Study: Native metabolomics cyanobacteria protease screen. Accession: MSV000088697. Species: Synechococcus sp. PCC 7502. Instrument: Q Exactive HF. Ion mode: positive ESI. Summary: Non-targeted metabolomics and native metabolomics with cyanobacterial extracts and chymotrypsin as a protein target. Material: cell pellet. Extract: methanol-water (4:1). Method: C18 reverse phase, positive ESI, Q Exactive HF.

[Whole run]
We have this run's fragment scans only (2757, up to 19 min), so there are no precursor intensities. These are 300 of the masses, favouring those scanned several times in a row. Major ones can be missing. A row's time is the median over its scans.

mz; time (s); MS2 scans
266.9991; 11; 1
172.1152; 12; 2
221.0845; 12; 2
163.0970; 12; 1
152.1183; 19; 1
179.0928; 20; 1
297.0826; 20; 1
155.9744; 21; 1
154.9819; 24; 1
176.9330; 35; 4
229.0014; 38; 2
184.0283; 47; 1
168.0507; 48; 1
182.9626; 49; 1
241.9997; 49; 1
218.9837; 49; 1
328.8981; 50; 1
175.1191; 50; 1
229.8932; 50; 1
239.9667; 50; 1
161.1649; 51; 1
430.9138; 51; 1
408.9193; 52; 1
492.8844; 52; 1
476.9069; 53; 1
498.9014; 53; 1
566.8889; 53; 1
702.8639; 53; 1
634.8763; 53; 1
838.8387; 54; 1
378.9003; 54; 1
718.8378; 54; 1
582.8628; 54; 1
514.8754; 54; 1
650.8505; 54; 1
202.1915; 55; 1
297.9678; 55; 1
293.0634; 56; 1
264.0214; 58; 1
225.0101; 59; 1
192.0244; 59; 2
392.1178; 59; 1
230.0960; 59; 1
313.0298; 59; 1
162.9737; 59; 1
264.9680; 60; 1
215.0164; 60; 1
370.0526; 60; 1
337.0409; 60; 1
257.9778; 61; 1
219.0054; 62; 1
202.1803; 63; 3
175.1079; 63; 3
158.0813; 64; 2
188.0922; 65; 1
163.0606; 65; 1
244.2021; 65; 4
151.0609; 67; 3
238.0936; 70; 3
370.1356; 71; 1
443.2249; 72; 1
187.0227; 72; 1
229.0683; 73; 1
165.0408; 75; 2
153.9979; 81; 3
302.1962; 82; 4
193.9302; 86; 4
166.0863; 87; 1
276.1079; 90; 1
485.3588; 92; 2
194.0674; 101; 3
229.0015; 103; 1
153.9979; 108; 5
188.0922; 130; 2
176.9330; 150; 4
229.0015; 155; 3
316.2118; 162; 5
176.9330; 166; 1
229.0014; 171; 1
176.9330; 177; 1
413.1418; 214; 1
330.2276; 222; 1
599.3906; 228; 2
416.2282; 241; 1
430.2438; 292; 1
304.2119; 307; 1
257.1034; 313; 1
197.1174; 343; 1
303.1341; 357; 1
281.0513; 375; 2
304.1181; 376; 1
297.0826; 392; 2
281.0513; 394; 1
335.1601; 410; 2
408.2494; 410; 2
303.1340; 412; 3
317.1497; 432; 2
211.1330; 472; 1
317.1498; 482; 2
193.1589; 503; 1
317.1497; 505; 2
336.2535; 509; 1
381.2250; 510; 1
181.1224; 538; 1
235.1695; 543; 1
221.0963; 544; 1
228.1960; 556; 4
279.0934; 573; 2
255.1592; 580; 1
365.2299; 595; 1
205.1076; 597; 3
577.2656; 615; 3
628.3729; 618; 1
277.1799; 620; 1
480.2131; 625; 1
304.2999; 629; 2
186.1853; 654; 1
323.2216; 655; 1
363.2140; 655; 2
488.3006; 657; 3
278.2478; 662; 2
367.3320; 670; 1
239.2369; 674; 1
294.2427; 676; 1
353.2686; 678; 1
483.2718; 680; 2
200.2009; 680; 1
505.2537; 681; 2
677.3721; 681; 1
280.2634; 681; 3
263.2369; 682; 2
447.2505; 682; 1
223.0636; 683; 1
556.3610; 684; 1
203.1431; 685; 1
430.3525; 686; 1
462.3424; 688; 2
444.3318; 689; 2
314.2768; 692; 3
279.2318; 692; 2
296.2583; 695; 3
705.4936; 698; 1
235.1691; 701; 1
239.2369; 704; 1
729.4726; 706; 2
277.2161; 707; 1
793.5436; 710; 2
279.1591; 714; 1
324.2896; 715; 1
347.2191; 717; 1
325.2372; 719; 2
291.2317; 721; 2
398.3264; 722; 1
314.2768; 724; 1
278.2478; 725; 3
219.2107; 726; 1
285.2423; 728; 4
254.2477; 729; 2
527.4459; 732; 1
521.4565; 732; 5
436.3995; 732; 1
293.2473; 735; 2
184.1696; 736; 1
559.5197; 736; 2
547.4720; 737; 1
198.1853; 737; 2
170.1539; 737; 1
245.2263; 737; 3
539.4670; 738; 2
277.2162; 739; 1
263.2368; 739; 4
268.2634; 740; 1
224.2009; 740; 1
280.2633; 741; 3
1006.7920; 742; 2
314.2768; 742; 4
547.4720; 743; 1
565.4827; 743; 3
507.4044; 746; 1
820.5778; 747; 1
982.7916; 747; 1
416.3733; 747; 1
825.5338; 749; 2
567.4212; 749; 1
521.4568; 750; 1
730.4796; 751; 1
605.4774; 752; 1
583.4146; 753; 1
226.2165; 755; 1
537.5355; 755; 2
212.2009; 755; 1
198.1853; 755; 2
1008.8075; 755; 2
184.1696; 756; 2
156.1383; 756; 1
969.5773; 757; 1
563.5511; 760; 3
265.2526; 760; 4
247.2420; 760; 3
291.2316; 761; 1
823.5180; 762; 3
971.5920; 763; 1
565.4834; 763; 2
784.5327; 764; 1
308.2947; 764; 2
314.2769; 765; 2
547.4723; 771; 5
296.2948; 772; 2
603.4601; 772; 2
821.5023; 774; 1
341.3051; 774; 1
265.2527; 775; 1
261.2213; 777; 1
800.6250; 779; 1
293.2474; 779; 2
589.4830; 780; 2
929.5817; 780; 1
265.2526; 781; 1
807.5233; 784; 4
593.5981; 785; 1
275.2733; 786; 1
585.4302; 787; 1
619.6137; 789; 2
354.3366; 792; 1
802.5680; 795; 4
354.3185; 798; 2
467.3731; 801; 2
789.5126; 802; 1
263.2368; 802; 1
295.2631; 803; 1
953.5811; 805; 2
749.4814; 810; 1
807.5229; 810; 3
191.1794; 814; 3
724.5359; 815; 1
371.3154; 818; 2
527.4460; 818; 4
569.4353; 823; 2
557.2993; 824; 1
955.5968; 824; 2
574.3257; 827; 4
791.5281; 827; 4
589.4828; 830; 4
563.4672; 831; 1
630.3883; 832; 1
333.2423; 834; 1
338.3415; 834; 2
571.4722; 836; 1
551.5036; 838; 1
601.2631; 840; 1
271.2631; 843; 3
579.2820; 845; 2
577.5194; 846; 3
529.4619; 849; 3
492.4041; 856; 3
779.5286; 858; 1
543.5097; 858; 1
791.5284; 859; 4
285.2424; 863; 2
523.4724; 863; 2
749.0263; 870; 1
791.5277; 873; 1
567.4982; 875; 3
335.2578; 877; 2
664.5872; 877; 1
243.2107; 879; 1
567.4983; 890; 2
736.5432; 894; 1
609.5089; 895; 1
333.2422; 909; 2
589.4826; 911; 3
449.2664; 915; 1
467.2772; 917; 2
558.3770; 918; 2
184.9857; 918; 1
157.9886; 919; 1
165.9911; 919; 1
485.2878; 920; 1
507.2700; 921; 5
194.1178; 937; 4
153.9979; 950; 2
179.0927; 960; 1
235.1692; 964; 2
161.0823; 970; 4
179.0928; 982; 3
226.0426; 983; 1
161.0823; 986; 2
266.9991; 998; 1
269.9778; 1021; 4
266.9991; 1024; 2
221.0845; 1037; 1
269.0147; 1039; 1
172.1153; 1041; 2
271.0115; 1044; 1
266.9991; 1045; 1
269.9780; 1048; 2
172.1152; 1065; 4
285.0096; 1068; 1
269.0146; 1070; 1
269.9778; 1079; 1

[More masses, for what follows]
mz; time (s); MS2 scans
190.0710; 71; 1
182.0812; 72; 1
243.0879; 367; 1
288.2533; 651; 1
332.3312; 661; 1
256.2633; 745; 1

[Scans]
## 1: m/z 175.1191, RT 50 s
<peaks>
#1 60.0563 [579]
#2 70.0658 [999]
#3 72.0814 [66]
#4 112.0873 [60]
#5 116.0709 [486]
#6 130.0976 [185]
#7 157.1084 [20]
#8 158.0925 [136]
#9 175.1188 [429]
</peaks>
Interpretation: Level 2: Arginine | C6H14N4O2 | [M+H]+ | N=C(N)NCCCC(N)C(=O)O. Belongs to Carboxylic acids and derivatives.
Assigned peaks: 70.0658 C4H8N+ | 72.0814 C4H10N+ | 112.0873 C5H10N3+ (CH5NO2 lost) | 116.0709 C5H10NO2+ from *CCCC(N)C(=O)O | 130.0976 C5H12N3O+ (CH3NO lost) | 157.1084 C6H13N4O+ (H2O lost) | 158.0925 C6H12N3O2+ (NH3 lost) | 175.1188 C6H15N4O2+ (precursor)

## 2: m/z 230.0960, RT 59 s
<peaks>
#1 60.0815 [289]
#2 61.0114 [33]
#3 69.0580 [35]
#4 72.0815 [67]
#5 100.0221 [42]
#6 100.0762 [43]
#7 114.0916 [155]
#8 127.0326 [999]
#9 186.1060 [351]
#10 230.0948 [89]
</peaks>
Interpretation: Neutral formula C9H15N3O2S ([M+H]+); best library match Ergothioneine, SMILES C[N+](C)(C)C(Cc1c[nH]c(=S)[nH]1)C(=O)[O-]. Stereochemistry is not determined. Compound class: Carboxylic acids and derivatives.
Assigned peaks: 60.0815 C3H10N+ protonated trimethylamine | 100.0221 C4H6NS+ | 127.0326 C5H7N2S+ | 186.1060 C8H16N3S+ (CO2 lost) | 230.0948 C9H16N3O2S+ (precursor)

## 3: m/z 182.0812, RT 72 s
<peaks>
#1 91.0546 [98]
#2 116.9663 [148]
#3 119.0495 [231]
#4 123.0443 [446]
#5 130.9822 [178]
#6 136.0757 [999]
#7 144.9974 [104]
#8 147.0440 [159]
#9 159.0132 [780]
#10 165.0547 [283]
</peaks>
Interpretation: Likely Tyrosine, NC(Cc1ccc(O)cc1)C(=O)O (C9H11NO3, [M+H]+). Likely class: Carboxylic acids and derivatives.
Assigned peaks: 91.0546 C7H7+ benzyl/tropylium | 119.0495 C8H7O+ (CH5NO2 lost) | 123.0443 C7H7O2+ (C2H5NO lost) | 136.0757 C8H10NO+ tyrosine immonium | 147.0440 C9H7O2+ (H2O + NH3 lost) | 165.0547 C9H9O3+ (NH3 lost)
Possible structures for C9H11NO3 [M+H]+ (probability): Tyrosine, NC(Cc1ccc(O)cc1)C(=O)O 0.87 | other 0.13

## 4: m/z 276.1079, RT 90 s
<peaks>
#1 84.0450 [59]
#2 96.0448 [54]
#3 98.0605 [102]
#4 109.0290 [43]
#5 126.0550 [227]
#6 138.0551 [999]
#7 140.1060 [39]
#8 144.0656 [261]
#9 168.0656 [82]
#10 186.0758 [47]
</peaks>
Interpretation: Likely N-Acetylmuramic Acid, CC(=O)NC1C(O)OC(CO)C(O)C1OC(C)C(=O)O (C11H19NO8, [M+H-H2O]+). Likely class: Organooxygen compounds.
Assigned peaks: 84.0450 C4H6NO+ | 96.0448 C5H6NO+ | 98.0605 C5H8NO+ | 109.0290 C6H5O2+ | 126.0550 C6H8NO2+ | 138.0551 C7H8NO2+ | 144.0656 C6H10NO3+ | 168.0656 C8H10NO3+ | 186.0758 C8H12NO4+ (C3H6O3 lost)
Possible structures (probability): N-Acetylmuramic Acid, CC(=O)NC1C(O)OC(CO)C(O)C1OC(C)C(=O)O as [M+H-H2O]+ 0.77 | CC(O)=NC1C2OCC(O2)C(O)C1OC(C)C(=O)O as [M+H]+ 0.13 | other 0.10

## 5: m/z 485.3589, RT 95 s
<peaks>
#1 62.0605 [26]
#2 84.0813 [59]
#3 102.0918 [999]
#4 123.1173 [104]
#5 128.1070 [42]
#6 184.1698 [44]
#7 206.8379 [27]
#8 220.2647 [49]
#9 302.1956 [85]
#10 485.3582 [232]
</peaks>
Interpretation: Likely CC1(C)CC(OC(=O)CCC(=O)OC2CC(C)(C)N(CCO)C(C)(C)C2)CC(C)(C)N1CCO (C26H48N2O6, [M+H]+). Likely class: Piperidines.
Assigned peaks: 84.0813 C5H10N+ tetrahydropyridinium (piperidine type) | 102.0918 C5H12NO+ | 123.1173 C9H15+ | 128.1070 C7H14NO+ | 184.1698 C11H22NO+ from *C1CC(C)(C)N(CCO)C(C)(C)C1 | 485.3582 C26H49N2O6+ (precursor)
Possible structures for C26H48N2O6 [M+H]+ (probability): CC1(C)CC(OC(=O)CCC(=O)OC2CC(C)(C)N(CCO)C(C)(C)C2)CC(C)(C)N1CCO 0.72 | CCON1C(C)(C)CC(OC(=O)CCC(=O)OC2CC(C)(C)N(OCC)C(C)(C)C2)CC1(C)C 0.04 | other 0.24

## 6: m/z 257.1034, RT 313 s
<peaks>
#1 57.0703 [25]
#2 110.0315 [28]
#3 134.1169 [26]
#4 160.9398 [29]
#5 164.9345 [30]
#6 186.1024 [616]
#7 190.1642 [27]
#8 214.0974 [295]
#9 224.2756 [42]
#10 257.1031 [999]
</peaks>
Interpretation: Likely Lumiflavin, Cc1cc2nc3c(O)nc(=O)nc-3n(C)c2cc1C (C13H12N4O2, [M+H]+). Likely class: Pteridines and derivatives.
Assigned peaks: 186.1024 C11H12N3+ (C2HNO2 lost) | 214.0974 C12H12N3O+ (HNCO lost) | 257.1031 C13H13N4O2+ (precursor)
Possible structures for C13H12N4O2 [M+H]+ (probability): Lumiflavin, Cc1cc2nc3c(O)nc(=O)nc-3n(C)c2cc1C 0.70 | other 0.30

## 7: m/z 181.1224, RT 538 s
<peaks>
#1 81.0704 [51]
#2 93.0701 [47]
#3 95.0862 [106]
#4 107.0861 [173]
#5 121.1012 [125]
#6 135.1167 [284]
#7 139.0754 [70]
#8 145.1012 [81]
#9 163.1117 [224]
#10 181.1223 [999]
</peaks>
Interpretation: Likely Dihydroactinidiolide, CC1(C)CCCC2(C)OC(=O)C=C12 (C11H16O2, [M+H]+). Likely class: Benzofurans.
Assigned peaks: 81.0704 C6H9+ | 93.0701 C7H9+ (C4H8O2 lost) | 95.0862 C7H11+ (C4H6O2 lost) | 107.0861 C8H11+ (C3H6O2 lost) | 121.1012 C9H13+ (C2H4O2 lost) | 135.1167 C10H15+ (CH2O2 lost) | 139.0754 C8H11O2+ (C3H6 lost) | 145.1012 C11H13+ (2 H2O lost) | 163.1117 C11H15O+ (H2O lost) | 181.1223 C11H17O2+ (precursor)
Possible structures for C11H16O2 [M+H]+ (probability): Dihydroactinidiolide, CC1(C)CCCC2(C)OC(=O)C=C12 0.83 | other 0.17

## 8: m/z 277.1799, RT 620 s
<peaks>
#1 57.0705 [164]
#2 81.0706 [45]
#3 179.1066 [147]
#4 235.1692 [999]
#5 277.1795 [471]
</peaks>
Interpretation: Tentatively (2,6-ditert-butyl-4-formylphenyl) acetate, CC(=O)Oc1c(C(C)(C)C)cc(C=O)cc1C(C)(C)C or a related isomer (C17H24O3, [M+H]+).
Assigned peaks: 57.0705 C4H9+ | 81.0706 C6H9+ | 179.1066 C11H15O2+ (C6H10O lost) | 235.1692 C15H23O2+ (C2H2O lost) | 277.1795 C17H25O3+ (precursor)
Possible structures for C17H24O3 [M+H]+ (probability): (2,6-ditert-butyl-4-formylphenyl) acetate, CC(=O)Oc1c(C(C)(C)C)cc(C=O)cc1C(C)(C)C 0.21 | (2,4-ditert-butyl-6-formylphenyl) acetate, CC(=O)Oc1c(C=O)cc(C(C)(C)C)cc1C(C)(C)C 0.05 | (3,6-ditert-butyl-2-formylphenyl) acetate, CC(=O)Oc1c(C(C)(C)C)ccc(C(C)(C)C)c1C=O 0.03 | CC(=O)OC=C1C=C(C(C)(C)C)C(=O)C(C(C)(C)C)=C1 0.03 | other 0.68

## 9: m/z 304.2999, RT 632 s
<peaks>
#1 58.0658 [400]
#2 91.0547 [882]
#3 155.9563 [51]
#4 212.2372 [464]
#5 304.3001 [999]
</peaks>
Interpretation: Benzododecinium, CCCCCCCCCCCC[N+](C)(C)Cc1ccccc1 or a close isomer (C21H38N, [M]+). Likely class: Benzene and substituted derivatives.
Assigned peaks: 58.0658 C3H8N+ | 91.0547 C7H7+ | 212.2372 C14H30N+ (C7H8 lost) | 304.3001 C21H38N+ (precursor)

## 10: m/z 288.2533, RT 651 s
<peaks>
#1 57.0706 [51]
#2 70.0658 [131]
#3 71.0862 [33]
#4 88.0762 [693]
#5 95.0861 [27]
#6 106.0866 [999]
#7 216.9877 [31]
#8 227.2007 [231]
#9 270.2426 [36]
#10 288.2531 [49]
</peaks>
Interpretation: Level 2: Lauryl diethanolamide | C16H33NO3 | [M+H]+ | CCCCCCCCCCCC(=O)N(CCO)CCO Chain, branch and double-bond positions are not determined. Compound class: Lipids and lipid-like molecules > Fatty Acyls.
Assigned peaks: 57.0706 C4H9+ | 70.0658 C4H8N+ | 71.0862 C5H11+ | 88.0762 C4H10NO+ | 95.0861 C7H11+ | 106.0866 C4H12NO2+ | 227.2007 C14H27O2+ (C2H7NO lost) | 288.2531 C16H34NO3+ (precursor)

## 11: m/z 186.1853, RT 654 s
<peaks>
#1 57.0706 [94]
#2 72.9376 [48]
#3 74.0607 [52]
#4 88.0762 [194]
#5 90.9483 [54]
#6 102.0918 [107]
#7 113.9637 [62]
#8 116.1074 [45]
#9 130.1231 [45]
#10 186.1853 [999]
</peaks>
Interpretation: Tentatively undecanamide, CCCCCCCCCCC(N)=O or a related isomer (C11H23NO, [M+H]+).
Assigned peaks: 57.0706 C4H9+ | 74.0607 C3H8NO+ | 88.0762 C4H10NO+ (C7H14 lost) | 102.0918 C5H12NO+ (C6H12 lost) | 116.1074 C6H14NO+ (C5H10 lost) | 130.1231 C7H16NO+ (C4H8 lost) | 186.1853 C11H24NO+ (precursor)

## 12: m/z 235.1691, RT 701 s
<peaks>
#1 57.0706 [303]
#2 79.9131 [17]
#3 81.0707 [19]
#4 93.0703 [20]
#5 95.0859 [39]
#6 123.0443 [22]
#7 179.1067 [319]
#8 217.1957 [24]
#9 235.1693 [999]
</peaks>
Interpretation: Tentatively 3,5-Ditert-butyl-4-hydroxybenzaldehyde, CC(C)(C)c1cc(C=O)cc(C(C)(C)C)c1O or a related isomer (C15H22O2, [M+H]+).
Assigned peaks: 57.0706 C4H9+ | 81.0707 C6H9+ | 93.0703 C7H9+ | 95.0859 C7H11+ | 123.0443 C7H7O2+ | 179.1067 C11H15O2+ (C4H8 lost) | 235.1693 C15H23O2+ (precursor)
Possible structures for C15H22O2 [M+H]+ (probability): 3,5-Ditert-butyl-4-hydroxybenzaldehyde, CC(C)(C)c1cc(C=O)cc(C(C)(C)C)c1O 0.44 | 3,5-Di-tert-butylsalicylaldehyde, CC(C)(C)c1cc(C=O)c(O)c(C(C)(C)C)c1 0.06 | other 0.50

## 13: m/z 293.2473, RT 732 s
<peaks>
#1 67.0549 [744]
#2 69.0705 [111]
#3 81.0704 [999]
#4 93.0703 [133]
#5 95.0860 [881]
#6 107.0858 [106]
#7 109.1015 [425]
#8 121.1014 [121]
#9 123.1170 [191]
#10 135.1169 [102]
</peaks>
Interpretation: A weak lead: FA 18:3 methyl ester, C19H32O2, [M+H]+.
Assigned peaks: 67.0549 C5H7+ | 69.0705 C5H9+ | 81.0704 C6H9+ | 93.0703 C7H9+ | 95.0860 C7H11+ | 107.0858 C8H11+ | 109.1015 C8H13+ | 121.1014 C9H13+ | 123.1170 C9H15+ | 135.1169 C10H15+

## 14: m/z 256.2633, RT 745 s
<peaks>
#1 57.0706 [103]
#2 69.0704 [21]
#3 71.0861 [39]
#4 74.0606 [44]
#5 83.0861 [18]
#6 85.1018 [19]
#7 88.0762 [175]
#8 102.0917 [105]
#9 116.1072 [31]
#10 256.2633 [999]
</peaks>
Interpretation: C16H33NO, seen as [M+H]+. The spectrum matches Palmitamide, C(CCCCCCCCCCCCCC)C(N)=O (MSI level 2). Chain, branch and double-bond positions are not determined. Compound class: Lipids and lipid-like molecules > Fatty Acyls.
Assigned peaks: 57.0706 C4H9+ | 69.0704 C5H9+ | 71.0861 C5H11+ | 74.0606 C3H8NO+ | 83.0861 C6H11+ | 85.1018 C6H13+ | 88.0762 C4H10NO+ | 102.0917 C5H12NO+ | 116.1072 C6H14NO+ | 256.2633 C16H34NO+ (precursor)

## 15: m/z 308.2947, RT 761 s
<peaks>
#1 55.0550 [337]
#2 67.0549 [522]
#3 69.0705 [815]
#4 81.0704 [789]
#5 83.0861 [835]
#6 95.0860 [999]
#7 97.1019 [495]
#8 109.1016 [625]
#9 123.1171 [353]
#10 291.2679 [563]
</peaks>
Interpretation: A weak lead: FA 20:2 amide, C20H37NO, [M+H]+.
Assigned peaks: 55.0550 C4H7+ | 67.0549 C5H7+ | 69.0705 C5H9+ | 81.0704 C6H9+ | 83.0861 C6H11+ | 95.0860 C7H11+ | 97.1019 C7H13+ | 109.1016 C8H13+ | 123.1171 C9H15+

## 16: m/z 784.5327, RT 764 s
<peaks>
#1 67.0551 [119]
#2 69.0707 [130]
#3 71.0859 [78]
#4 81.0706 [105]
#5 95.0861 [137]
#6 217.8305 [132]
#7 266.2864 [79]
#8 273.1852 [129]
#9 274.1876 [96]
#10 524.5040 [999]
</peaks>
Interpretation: A weak lead: PI-Cer 33:0;O3, C39H78NO12P, [M+H]+.
Assigned peaks: 67.0551 C5H7+ | 69.0707 C5H9+ | 71.0859 C5H11+ | 81.0706 C6H9+ | 95.0861 C7H11+ | 273.1852 C18H25O2+ | 524.5040 C33H66NO3+

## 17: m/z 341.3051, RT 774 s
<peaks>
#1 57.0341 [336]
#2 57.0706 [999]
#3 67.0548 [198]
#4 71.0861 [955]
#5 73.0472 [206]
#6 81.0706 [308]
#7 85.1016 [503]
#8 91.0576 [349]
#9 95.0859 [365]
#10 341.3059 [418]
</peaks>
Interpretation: [M+H-H2O]+ of MG 18:0, C21H42O4.
Assigned peaks: 57.0341 C3H5O+ | 57.0706 C4H9+ | 67.0548 C5H7+ | 71.0861 C5H11+ | 81.0706 C6H9+ | 85.1016 C6H13+ | 95.0859 C7H11+ | 341.3059 C21H41O3+ (precursor)

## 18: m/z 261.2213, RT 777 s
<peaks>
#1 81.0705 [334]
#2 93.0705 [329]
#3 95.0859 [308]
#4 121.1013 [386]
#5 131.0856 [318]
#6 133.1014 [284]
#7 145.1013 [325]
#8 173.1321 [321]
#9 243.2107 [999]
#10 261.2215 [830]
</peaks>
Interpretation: A weak lead: FA 18:3, C18H30O2, [M+H-H2O]+.
Assigned peaks: 81.0705 C6H9+ | 93.0705 C7H9+ | 95.0859 C7H11+ | 121.1013 C9H13+ | 131.0856 C10H11+ | 133.1014 C10H13+ | 145.1013 C11H13+ | 173.1321 C13H17+ (C5H12O lost) | 243.2107 C18H27+ (H2O lost) | 261.2215 C18H29O+ (precursor)

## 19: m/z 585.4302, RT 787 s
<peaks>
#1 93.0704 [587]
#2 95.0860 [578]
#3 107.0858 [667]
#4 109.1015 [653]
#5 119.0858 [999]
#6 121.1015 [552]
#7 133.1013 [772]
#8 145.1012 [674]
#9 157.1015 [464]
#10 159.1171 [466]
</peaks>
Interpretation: Likely Antheraxanthin, CC(C=CC=C(C)C=CC1=C(C)CC(O)CC1(C)C)=CC=CC=C(C)C=CC=C(C)C=CC12OC1(C)CC(O)CC2(C)C or a close isomer (C40H56O3, [M+H]+).
Assigned peaks: 93.0704 C7H9+ | 95.0860 C7H11+ | 107.0858 C8H11+ | 109.1015 C8H13+ | 119.0858 C9H11+ | 121.1015 C9H13+ | 133.1013 C10H13+ | 145.1012 C11H13+ | 157.1015 C12H13+ | 159.1171 C12H15+
Possible structures for C40H56O3 [M+H]+ (probability): Antheraxanthin, CC(C=CC=C(C)C=CC1=C(C)CC(O)CC1(C)C)=CC=CC=C(C)C=CC=C(C)C=CC12OC1(C)CC(O)CC2(C)C 0.26 | Flavoxanthin, CC(C=CC=C(C)C=CC1C(C)=CC(O)CC1(C)C)=CC=CC=C(C)C=CC=C(C)C1C=C2C(C)(C)CC(O)CC2(C)O1 0.14 | CC(C=CC=C(C)C=CC1C(C)=CC(O)CC1(C)C)=CC=CC=C(C)C=CC=C(C)C=CC1(O)C(C)=CC(O)CC1(C)C 0.07 | other 0.53

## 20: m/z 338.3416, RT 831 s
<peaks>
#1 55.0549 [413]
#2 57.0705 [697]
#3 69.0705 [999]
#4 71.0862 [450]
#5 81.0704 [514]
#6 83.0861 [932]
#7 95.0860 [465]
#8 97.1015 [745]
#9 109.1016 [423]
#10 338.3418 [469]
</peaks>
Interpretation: FA 22:1 amide, C22H43NO, [M+H]+ (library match). Class: fatty acid amide.
Assigned peaks: 55.0549 C4H7+ | 57.0705 C4H9+ | 69.0705 C5H9+ | 71.0862 C5H11+ | 81.0704 C6H9+ | 83.0861 C6H11+ | 95.0860 C7H11+ | 97.1015 C7H13+ | 109.1016 C8H13+ | 338.3418 C22H44NO+ (precursor)

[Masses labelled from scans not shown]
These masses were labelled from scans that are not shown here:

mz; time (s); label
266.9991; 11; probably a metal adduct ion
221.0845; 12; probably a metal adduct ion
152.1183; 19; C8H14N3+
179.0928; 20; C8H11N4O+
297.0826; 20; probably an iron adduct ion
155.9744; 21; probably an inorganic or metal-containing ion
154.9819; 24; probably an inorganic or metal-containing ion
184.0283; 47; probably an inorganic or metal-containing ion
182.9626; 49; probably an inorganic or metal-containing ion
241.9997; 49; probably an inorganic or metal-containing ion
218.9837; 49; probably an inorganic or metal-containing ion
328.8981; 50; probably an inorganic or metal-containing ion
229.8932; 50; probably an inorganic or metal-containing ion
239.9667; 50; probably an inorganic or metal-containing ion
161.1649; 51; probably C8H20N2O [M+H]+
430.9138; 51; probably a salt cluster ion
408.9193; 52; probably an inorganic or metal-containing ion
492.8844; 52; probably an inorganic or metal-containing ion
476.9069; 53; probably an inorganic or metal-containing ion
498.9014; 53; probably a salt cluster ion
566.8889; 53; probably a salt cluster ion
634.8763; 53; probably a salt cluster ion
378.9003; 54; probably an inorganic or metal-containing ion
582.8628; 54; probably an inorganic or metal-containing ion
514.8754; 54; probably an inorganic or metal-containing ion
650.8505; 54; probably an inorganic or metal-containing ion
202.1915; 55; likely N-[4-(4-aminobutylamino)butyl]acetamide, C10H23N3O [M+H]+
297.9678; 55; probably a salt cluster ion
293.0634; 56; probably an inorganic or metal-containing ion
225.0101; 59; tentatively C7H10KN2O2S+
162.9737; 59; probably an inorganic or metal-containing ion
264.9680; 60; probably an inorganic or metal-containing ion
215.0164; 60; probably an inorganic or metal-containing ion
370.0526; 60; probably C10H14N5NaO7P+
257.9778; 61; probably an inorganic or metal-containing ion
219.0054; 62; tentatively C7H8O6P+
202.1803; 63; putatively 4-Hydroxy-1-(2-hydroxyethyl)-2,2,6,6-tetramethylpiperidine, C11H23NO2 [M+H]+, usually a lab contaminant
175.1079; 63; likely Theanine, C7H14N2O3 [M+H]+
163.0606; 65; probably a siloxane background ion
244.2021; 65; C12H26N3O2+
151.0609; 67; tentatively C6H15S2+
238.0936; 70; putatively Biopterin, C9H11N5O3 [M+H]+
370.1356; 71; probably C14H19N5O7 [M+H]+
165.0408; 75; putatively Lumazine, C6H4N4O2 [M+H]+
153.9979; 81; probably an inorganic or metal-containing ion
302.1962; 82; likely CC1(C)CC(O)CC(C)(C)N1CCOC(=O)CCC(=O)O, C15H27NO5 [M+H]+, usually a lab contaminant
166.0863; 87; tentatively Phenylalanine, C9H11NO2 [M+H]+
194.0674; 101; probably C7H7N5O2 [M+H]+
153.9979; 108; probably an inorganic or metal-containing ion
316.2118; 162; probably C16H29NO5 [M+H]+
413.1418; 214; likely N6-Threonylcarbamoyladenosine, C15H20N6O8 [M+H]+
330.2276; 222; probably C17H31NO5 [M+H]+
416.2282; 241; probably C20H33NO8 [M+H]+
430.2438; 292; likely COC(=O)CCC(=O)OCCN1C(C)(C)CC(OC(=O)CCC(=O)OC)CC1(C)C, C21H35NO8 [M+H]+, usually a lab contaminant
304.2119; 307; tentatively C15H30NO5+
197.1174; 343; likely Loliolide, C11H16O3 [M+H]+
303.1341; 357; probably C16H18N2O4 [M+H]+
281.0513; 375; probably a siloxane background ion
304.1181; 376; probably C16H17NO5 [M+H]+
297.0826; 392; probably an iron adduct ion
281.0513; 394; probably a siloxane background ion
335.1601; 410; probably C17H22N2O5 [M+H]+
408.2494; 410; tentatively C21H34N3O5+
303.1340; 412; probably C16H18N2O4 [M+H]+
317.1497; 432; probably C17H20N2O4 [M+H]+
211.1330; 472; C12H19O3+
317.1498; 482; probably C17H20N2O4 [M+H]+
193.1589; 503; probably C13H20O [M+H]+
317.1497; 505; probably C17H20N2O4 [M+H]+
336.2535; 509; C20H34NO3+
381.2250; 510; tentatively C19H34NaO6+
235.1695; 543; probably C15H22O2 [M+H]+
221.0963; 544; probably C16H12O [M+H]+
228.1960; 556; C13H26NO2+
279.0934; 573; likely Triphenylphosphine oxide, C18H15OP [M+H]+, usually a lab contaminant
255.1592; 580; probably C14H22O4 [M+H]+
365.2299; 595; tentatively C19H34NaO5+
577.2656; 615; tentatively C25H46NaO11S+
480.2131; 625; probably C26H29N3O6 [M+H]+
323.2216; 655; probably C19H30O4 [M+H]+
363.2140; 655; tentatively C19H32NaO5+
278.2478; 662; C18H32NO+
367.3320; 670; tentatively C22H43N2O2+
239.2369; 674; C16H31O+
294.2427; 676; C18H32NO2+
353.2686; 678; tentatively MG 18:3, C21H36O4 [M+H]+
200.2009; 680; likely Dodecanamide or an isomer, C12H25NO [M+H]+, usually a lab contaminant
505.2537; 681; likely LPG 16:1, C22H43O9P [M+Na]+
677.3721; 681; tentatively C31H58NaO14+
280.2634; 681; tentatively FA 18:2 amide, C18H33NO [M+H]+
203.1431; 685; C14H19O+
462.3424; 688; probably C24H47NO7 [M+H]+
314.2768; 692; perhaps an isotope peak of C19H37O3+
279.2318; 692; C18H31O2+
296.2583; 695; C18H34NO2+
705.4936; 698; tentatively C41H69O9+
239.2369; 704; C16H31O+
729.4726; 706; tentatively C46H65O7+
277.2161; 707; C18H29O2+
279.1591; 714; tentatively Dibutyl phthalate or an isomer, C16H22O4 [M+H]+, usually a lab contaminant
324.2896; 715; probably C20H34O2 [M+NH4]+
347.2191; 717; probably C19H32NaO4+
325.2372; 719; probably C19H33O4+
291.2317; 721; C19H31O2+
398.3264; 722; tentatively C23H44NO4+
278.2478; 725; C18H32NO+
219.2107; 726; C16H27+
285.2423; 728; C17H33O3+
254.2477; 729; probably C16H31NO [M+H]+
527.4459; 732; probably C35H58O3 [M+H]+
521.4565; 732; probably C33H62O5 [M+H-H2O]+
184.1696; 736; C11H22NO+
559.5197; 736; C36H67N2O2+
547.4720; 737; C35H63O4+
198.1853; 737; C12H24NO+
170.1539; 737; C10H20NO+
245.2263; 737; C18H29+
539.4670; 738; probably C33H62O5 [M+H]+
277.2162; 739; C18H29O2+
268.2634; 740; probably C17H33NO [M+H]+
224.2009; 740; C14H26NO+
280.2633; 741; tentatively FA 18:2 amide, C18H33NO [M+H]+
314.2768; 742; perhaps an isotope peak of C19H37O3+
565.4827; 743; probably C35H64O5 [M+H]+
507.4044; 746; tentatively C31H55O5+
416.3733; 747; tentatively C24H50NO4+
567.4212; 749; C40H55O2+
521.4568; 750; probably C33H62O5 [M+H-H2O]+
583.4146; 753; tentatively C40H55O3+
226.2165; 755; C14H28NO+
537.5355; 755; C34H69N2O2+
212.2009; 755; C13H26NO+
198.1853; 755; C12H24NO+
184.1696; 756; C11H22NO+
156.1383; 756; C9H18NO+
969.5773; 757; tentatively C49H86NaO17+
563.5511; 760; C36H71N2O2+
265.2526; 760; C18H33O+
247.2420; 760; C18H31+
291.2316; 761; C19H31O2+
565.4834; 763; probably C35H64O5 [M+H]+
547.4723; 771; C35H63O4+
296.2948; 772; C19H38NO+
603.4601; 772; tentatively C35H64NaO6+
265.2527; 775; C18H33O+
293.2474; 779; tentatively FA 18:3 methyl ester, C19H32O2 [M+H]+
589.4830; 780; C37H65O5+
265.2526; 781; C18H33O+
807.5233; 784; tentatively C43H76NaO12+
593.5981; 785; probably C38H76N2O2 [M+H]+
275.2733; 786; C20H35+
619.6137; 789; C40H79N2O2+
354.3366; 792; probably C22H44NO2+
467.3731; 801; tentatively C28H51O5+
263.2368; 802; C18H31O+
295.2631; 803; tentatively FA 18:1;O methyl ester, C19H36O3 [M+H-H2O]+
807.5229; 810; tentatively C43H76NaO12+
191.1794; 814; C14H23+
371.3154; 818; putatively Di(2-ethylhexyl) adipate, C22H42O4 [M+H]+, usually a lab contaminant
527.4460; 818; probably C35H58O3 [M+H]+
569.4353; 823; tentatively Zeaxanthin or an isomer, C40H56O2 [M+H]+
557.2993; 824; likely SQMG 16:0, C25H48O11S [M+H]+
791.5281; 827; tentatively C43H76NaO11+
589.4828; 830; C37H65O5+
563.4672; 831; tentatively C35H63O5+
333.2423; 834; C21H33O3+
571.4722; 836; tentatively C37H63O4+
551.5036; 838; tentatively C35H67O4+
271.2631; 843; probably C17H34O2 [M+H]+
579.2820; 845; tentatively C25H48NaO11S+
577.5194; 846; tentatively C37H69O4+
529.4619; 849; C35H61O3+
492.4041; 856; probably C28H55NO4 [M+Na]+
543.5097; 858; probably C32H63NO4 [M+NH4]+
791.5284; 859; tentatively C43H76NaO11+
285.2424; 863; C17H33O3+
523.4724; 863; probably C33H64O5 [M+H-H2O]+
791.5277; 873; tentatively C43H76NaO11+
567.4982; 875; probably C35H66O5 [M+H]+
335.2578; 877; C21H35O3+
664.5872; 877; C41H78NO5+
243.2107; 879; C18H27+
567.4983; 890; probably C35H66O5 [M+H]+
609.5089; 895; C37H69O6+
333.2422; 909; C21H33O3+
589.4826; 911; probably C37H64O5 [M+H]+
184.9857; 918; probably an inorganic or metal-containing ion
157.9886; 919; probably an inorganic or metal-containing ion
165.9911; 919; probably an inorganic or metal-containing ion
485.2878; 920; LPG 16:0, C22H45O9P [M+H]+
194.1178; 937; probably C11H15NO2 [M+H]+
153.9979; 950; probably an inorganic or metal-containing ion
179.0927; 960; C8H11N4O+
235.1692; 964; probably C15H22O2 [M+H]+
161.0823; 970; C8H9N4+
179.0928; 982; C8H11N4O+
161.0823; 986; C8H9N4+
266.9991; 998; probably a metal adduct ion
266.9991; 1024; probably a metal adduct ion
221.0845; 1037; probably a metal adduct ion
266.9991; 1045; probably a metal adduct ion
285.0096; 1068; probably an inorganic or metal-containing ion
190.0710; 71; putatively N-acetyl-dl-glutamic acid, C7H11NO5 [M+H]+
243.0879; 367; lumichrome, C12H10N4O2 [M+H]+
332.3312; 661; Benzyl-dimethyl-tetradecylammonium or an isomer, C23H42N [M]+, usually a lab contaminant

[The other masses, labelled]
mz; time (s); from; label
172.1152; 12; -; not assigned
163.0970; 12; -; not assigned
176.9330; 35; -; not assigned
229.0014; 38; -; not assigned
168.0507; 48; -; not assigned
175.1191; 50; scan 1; putatively Arginine, C6H14N4O2 [M+H]+
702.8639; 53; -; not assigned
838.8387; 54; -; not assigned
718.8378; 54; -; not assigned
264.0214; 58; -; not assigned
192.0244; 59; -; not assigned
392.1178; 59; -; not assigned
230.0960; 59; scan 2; putatively Ergothioneine, C9H15N3O2S [M+H]+
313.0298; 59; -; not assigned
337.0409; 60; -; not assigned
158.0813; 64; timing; probably [M+H-NH3]+ of the molecule that gives 175.1079 (likely Theanine)
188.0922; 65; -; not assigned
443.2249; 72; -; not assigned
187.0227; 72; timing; probably [M+Na]+ of the molecule that gives 165.0408 (putatively Lumazine)
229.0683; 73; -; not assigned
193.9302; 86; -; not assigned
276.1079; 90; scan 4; likely N-Acetylmuramic Acid, C11H19NO8 [M+H-H2O]+
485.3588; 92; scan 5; likely CC1(C)CC(OC(=O)CCC(=O)OC2CC(C)(C)N(CCO)C(C)(C)C2)CC(C)(C)N1CCO, C26H48N2O6 [M+H]+, usually a lab contaminant
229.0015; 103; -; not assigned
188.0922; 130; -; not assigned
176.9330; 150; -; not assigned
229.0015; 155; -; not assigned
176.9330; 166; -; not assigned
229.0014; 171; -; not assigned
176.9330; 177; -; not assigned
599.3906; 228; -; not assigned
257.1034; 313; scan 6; likely Lumiflavin, C13H12N4O2 [M+H]+
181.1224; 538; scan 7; likely Dihydroactinidiolide, C11H16O2 [M+H]+
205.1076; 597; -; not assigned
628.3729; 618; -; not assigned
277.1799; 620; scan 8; tentatively (2,6-ditert-butyl-4-formylphenyl) acetate or an isomer, C17H24O3 [M+H]+, usually a lab contaminant
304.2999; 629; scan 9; Benzododecinium or an isomer, C21H38N [M]+, usually a lab contaminant
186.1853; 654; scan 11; tentatively undecanamide or an isomer, C11H23NO [M+H]+
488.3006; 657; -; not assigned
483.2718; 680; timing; probably [M+H]+ of the molecule that gives 505.2537 (likely LPG 16:1)
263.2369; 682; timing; probably [M+H-NH3]+ of the molecule that gives 280.2634 (tentatively FA 18:2 amide)
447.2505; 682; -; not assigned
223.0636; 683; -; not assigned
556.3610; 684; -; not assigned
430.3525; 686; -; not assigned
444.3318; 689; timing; probably [M+H-H2O]+ of the molecule that gives 462.3424 (C24H47NO7)
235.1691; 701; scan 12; tentatively 3,5-Ditert-butyl-4-hydroxybenzaldehyde or an isomer, C15H22O2 [M+H]+, usually a lab contaminant
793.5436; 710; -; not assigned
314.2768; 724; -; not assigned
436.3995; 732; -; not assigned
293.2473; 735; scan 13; tentatively FA 18:3 methyl ester, C19H32O2 [M+H]+
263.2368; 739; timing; probably [M+H-NH3]+ of the molecule that gives 280.2633 (tentatively FA 18:2 amide)
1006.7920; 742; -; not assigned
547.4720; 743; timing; probably [M+H-H2O]+ of the molecule that gives 565.4827 (C35H64O5)
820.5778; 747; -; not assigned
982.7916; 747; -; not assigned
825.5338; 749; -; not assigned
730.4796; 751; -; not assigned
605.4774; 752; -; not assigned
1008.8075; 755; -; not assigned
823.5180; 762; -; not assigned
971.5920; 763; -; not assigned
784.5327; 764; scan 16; tentatively PI-Cer 33:0;O3, C39H78NO12P [M+H]+
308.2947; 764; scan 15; tentatively FA 20:2 amide, C20H37NO [M+H]+
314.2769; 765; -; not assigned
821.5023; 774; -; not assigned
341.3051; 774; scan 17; MG 18:0, C21H42O4 [M+H-H2O]+
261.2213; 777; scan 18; tentatively FA 18:3, C18H30O2 [M+H-H2O]+
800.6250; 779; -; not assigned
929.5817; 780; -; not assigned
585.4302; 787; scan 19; likely Antheraxanthin or an isomer, C40H56O3 [M+H]+
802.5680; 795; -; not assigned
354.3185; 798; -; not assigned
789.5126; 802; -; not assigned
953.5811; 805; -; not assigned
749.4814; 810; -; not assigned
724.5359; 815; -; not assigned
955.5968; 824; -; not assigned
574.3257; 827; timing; probably [M+NH4]+ of the molecule that gives 557.2993 (likely SQMG 16:0)
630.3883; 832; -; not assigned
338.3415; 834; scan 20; putatively FA 22:1 amide, C22H43NO [M+H]+, usually a lab contaminant
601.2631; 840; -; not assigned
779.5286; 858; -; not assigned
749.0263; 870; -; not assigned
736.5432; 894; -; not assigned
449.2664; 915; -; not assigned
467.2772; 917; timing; probably [M+H-H2O]+ of the molecule that gives 485.2878 (LPG 16:0)
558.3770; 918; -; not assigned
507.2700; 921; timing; probably [M+Na]+ of the molecule that gives 485.2878 (LPG 16:0)
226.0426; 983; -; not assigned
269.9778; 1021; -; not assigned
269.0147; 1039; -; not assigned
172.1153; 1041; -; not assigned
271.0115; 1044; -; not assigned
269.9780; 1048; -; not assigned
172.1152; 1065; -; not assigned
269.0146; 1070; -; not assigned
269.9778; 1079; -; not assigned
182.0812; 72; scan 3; likely Tyrosine, C9H11NO3 [M+H]+
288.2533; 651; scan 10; putatively Lauryl diethanolamide or an isomer, C16H33NO3 [M+H]+, usually a lab contaminant
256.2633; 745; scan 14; putatively Palmitamide or an isomer, C16H33NO [M+H]+, usually a lab contaminant

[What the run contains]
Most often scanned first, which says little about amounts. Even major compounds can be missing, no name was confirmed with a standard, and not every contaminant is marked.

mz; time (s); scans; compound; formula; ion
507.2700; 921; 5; LPG 16:0; C22H45O9P; probably [M+Na]+
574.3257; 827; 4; likely SQMG 16:0; C25H48O11S; probably [M+NH4]+
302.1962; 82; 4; likely CC1(C)CC(O)CC(C)(C)N1CCOC(=O)CCC(=O)O, usually a lab contaminant; C15H27NO5; [M+H]+
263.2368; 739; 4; tentatively FA 18:2 amide; C18H33NO; probably [M+H-NH3]+
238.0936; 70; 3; putatively Biopterin; C9H11N5O3; [M+H]+
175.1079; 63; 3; likely Theanine; C7H14N2O3; [M+H]+
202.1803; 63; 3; putatively 4-Hydroxy-1-(2-hydroxyethyl)-2,2,6,6-tetramethylpiperidine, usually a lab contaminant; C11H23NO2; [M+H]+
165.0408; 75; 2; putatively Lumazine; C6H4N4O2; [M+H]+
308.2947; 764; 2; tentatively FA 20:2 amide; C20H37NO; [M+H]+
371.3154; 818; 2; putatively Di(2-ethylhexyl) adipate, usually a lab contaminant; C22H42O4; [M+H]+
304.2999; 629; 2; Benzododecinium or an isomer, usually a lab contaminant; C21H38N; [M]+
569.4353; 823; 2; tentatively Zeaxanthin or an isomer; C40H56O2; [M+H]+
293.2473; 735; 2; tentatively FA 18:3 methyl ester; C19H32O2; [M+H]+
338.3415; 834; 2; putatively FA 22:1 amide, usually a lab contaminant; C22H43NO; [M+H]+
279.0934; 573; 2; likely Triphenylphosphine oxide, usually a lab contaminant; C18H15OP; [M+H]+
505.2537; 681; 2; likely LPG 16:1; C22H43O9P; [M+Na]+
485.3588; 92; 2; likely CC1(C)CC(OC(=O)CCC(=O)OC2CC(C)(C)N(CCO)C(C)(C)C2)CC(C)(C)N1CCO, usually a lab contaminant; C26H48N2O6; [M+H]+
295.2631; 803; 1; tentatively FA 18:1;O methyl ester; C19H36O3; [M+H-H2O]+
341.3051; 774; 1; MG 18:0; C21H42O4; [M+H-H2O]+
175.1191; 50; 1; putatively Arginine; C6H14N4O2; [M+H]+
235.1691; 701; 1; tentatively 3,5-Ditert-butyl-4-hydroxybenzaldehyde or an isomer, usually a lab contaminant; C15H22O2; [M+H]+
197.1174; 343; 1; likely Loliolide; C11H16O3; [M+H]+
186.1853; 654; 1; tentatively undecanamide or an isomer; C11H23NO; [M+H]+
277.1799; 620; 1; tentatively (2,6-ditert-butyl-4-formylphenyl) acetate or an isomer, usually a lab contaminant; C17H24O3; [M+H]+
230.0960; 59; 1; putatively Ergothioneine; C9H15N3O2S; [M+H]+
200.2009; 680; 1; likely Dodecanamide or an isomer, usually a lab contaminant; C12H25NO; [M+H]+
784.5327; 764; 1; tentatively PI-Cer 33:0;O3; C39H78NO12P; [M+H]+
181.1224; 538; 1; likely Dihydroactinidiolide; C11H16O2; [M+H]+
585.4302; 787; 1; likely Antheraxanthin or an isomer; C40H56O3; [M+H]+
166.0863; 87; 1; tentatively Phenylalanine; C9H11NO2; [M+H]+
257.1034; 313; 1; likely Lumiflavin; C13H12N4O2; [M+H]+
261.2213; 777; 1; tentatively FA 18:3; C18H30O2; [M+H-H2O]+
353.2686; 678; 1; tentatively MG 18:3; C21H36O4; [M+H]+
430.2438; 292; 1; likely COC(=O)CCC(=O)OCCN1C(C)(C)CC(OC(=O)CCC(=O)OC)CC1(C)C, usually a lab contaminant; C21H35NO8; [M+H]+
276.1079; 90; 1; likely N-Acetylmuramic Acid; C11H19NO8; [M+H-H2O]+
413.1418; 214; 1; likely N6-Threonylcarbamoyladenosine; C15H20N6O8; [M+H]+
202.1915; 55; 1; likely N-[4-(4-aminobutylamino)butyl]acetamide; C10H23N3O; [M+H]+
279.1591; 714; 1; tentatively Dibutyl phthalate or an isomer, usually a lab contaminant; C16H22O4; [M+H]+
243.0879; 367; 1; lumichrome; C12H10N4O2; [M+H]+
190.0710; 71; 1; putatively N-acetyl-dl-glutamic acid; C7H11NO5; [M+H]+
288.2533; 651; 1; putatively Lauryl diethanolamide or an isomer, usually a lab contaminant; C16H33NO3; [M+H]+
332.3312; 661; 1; Benzyl-dimethyl-tetradecylammonium or an isomer, usually a lab contaminant; C23H42N; [M]+
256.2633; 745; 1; putatively Palmitamide or an isomer, usually a lab contaminant; C16H33NO; [M+H]+
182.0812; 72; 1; likely Tyrosine; C9H11NO3; [M+H]+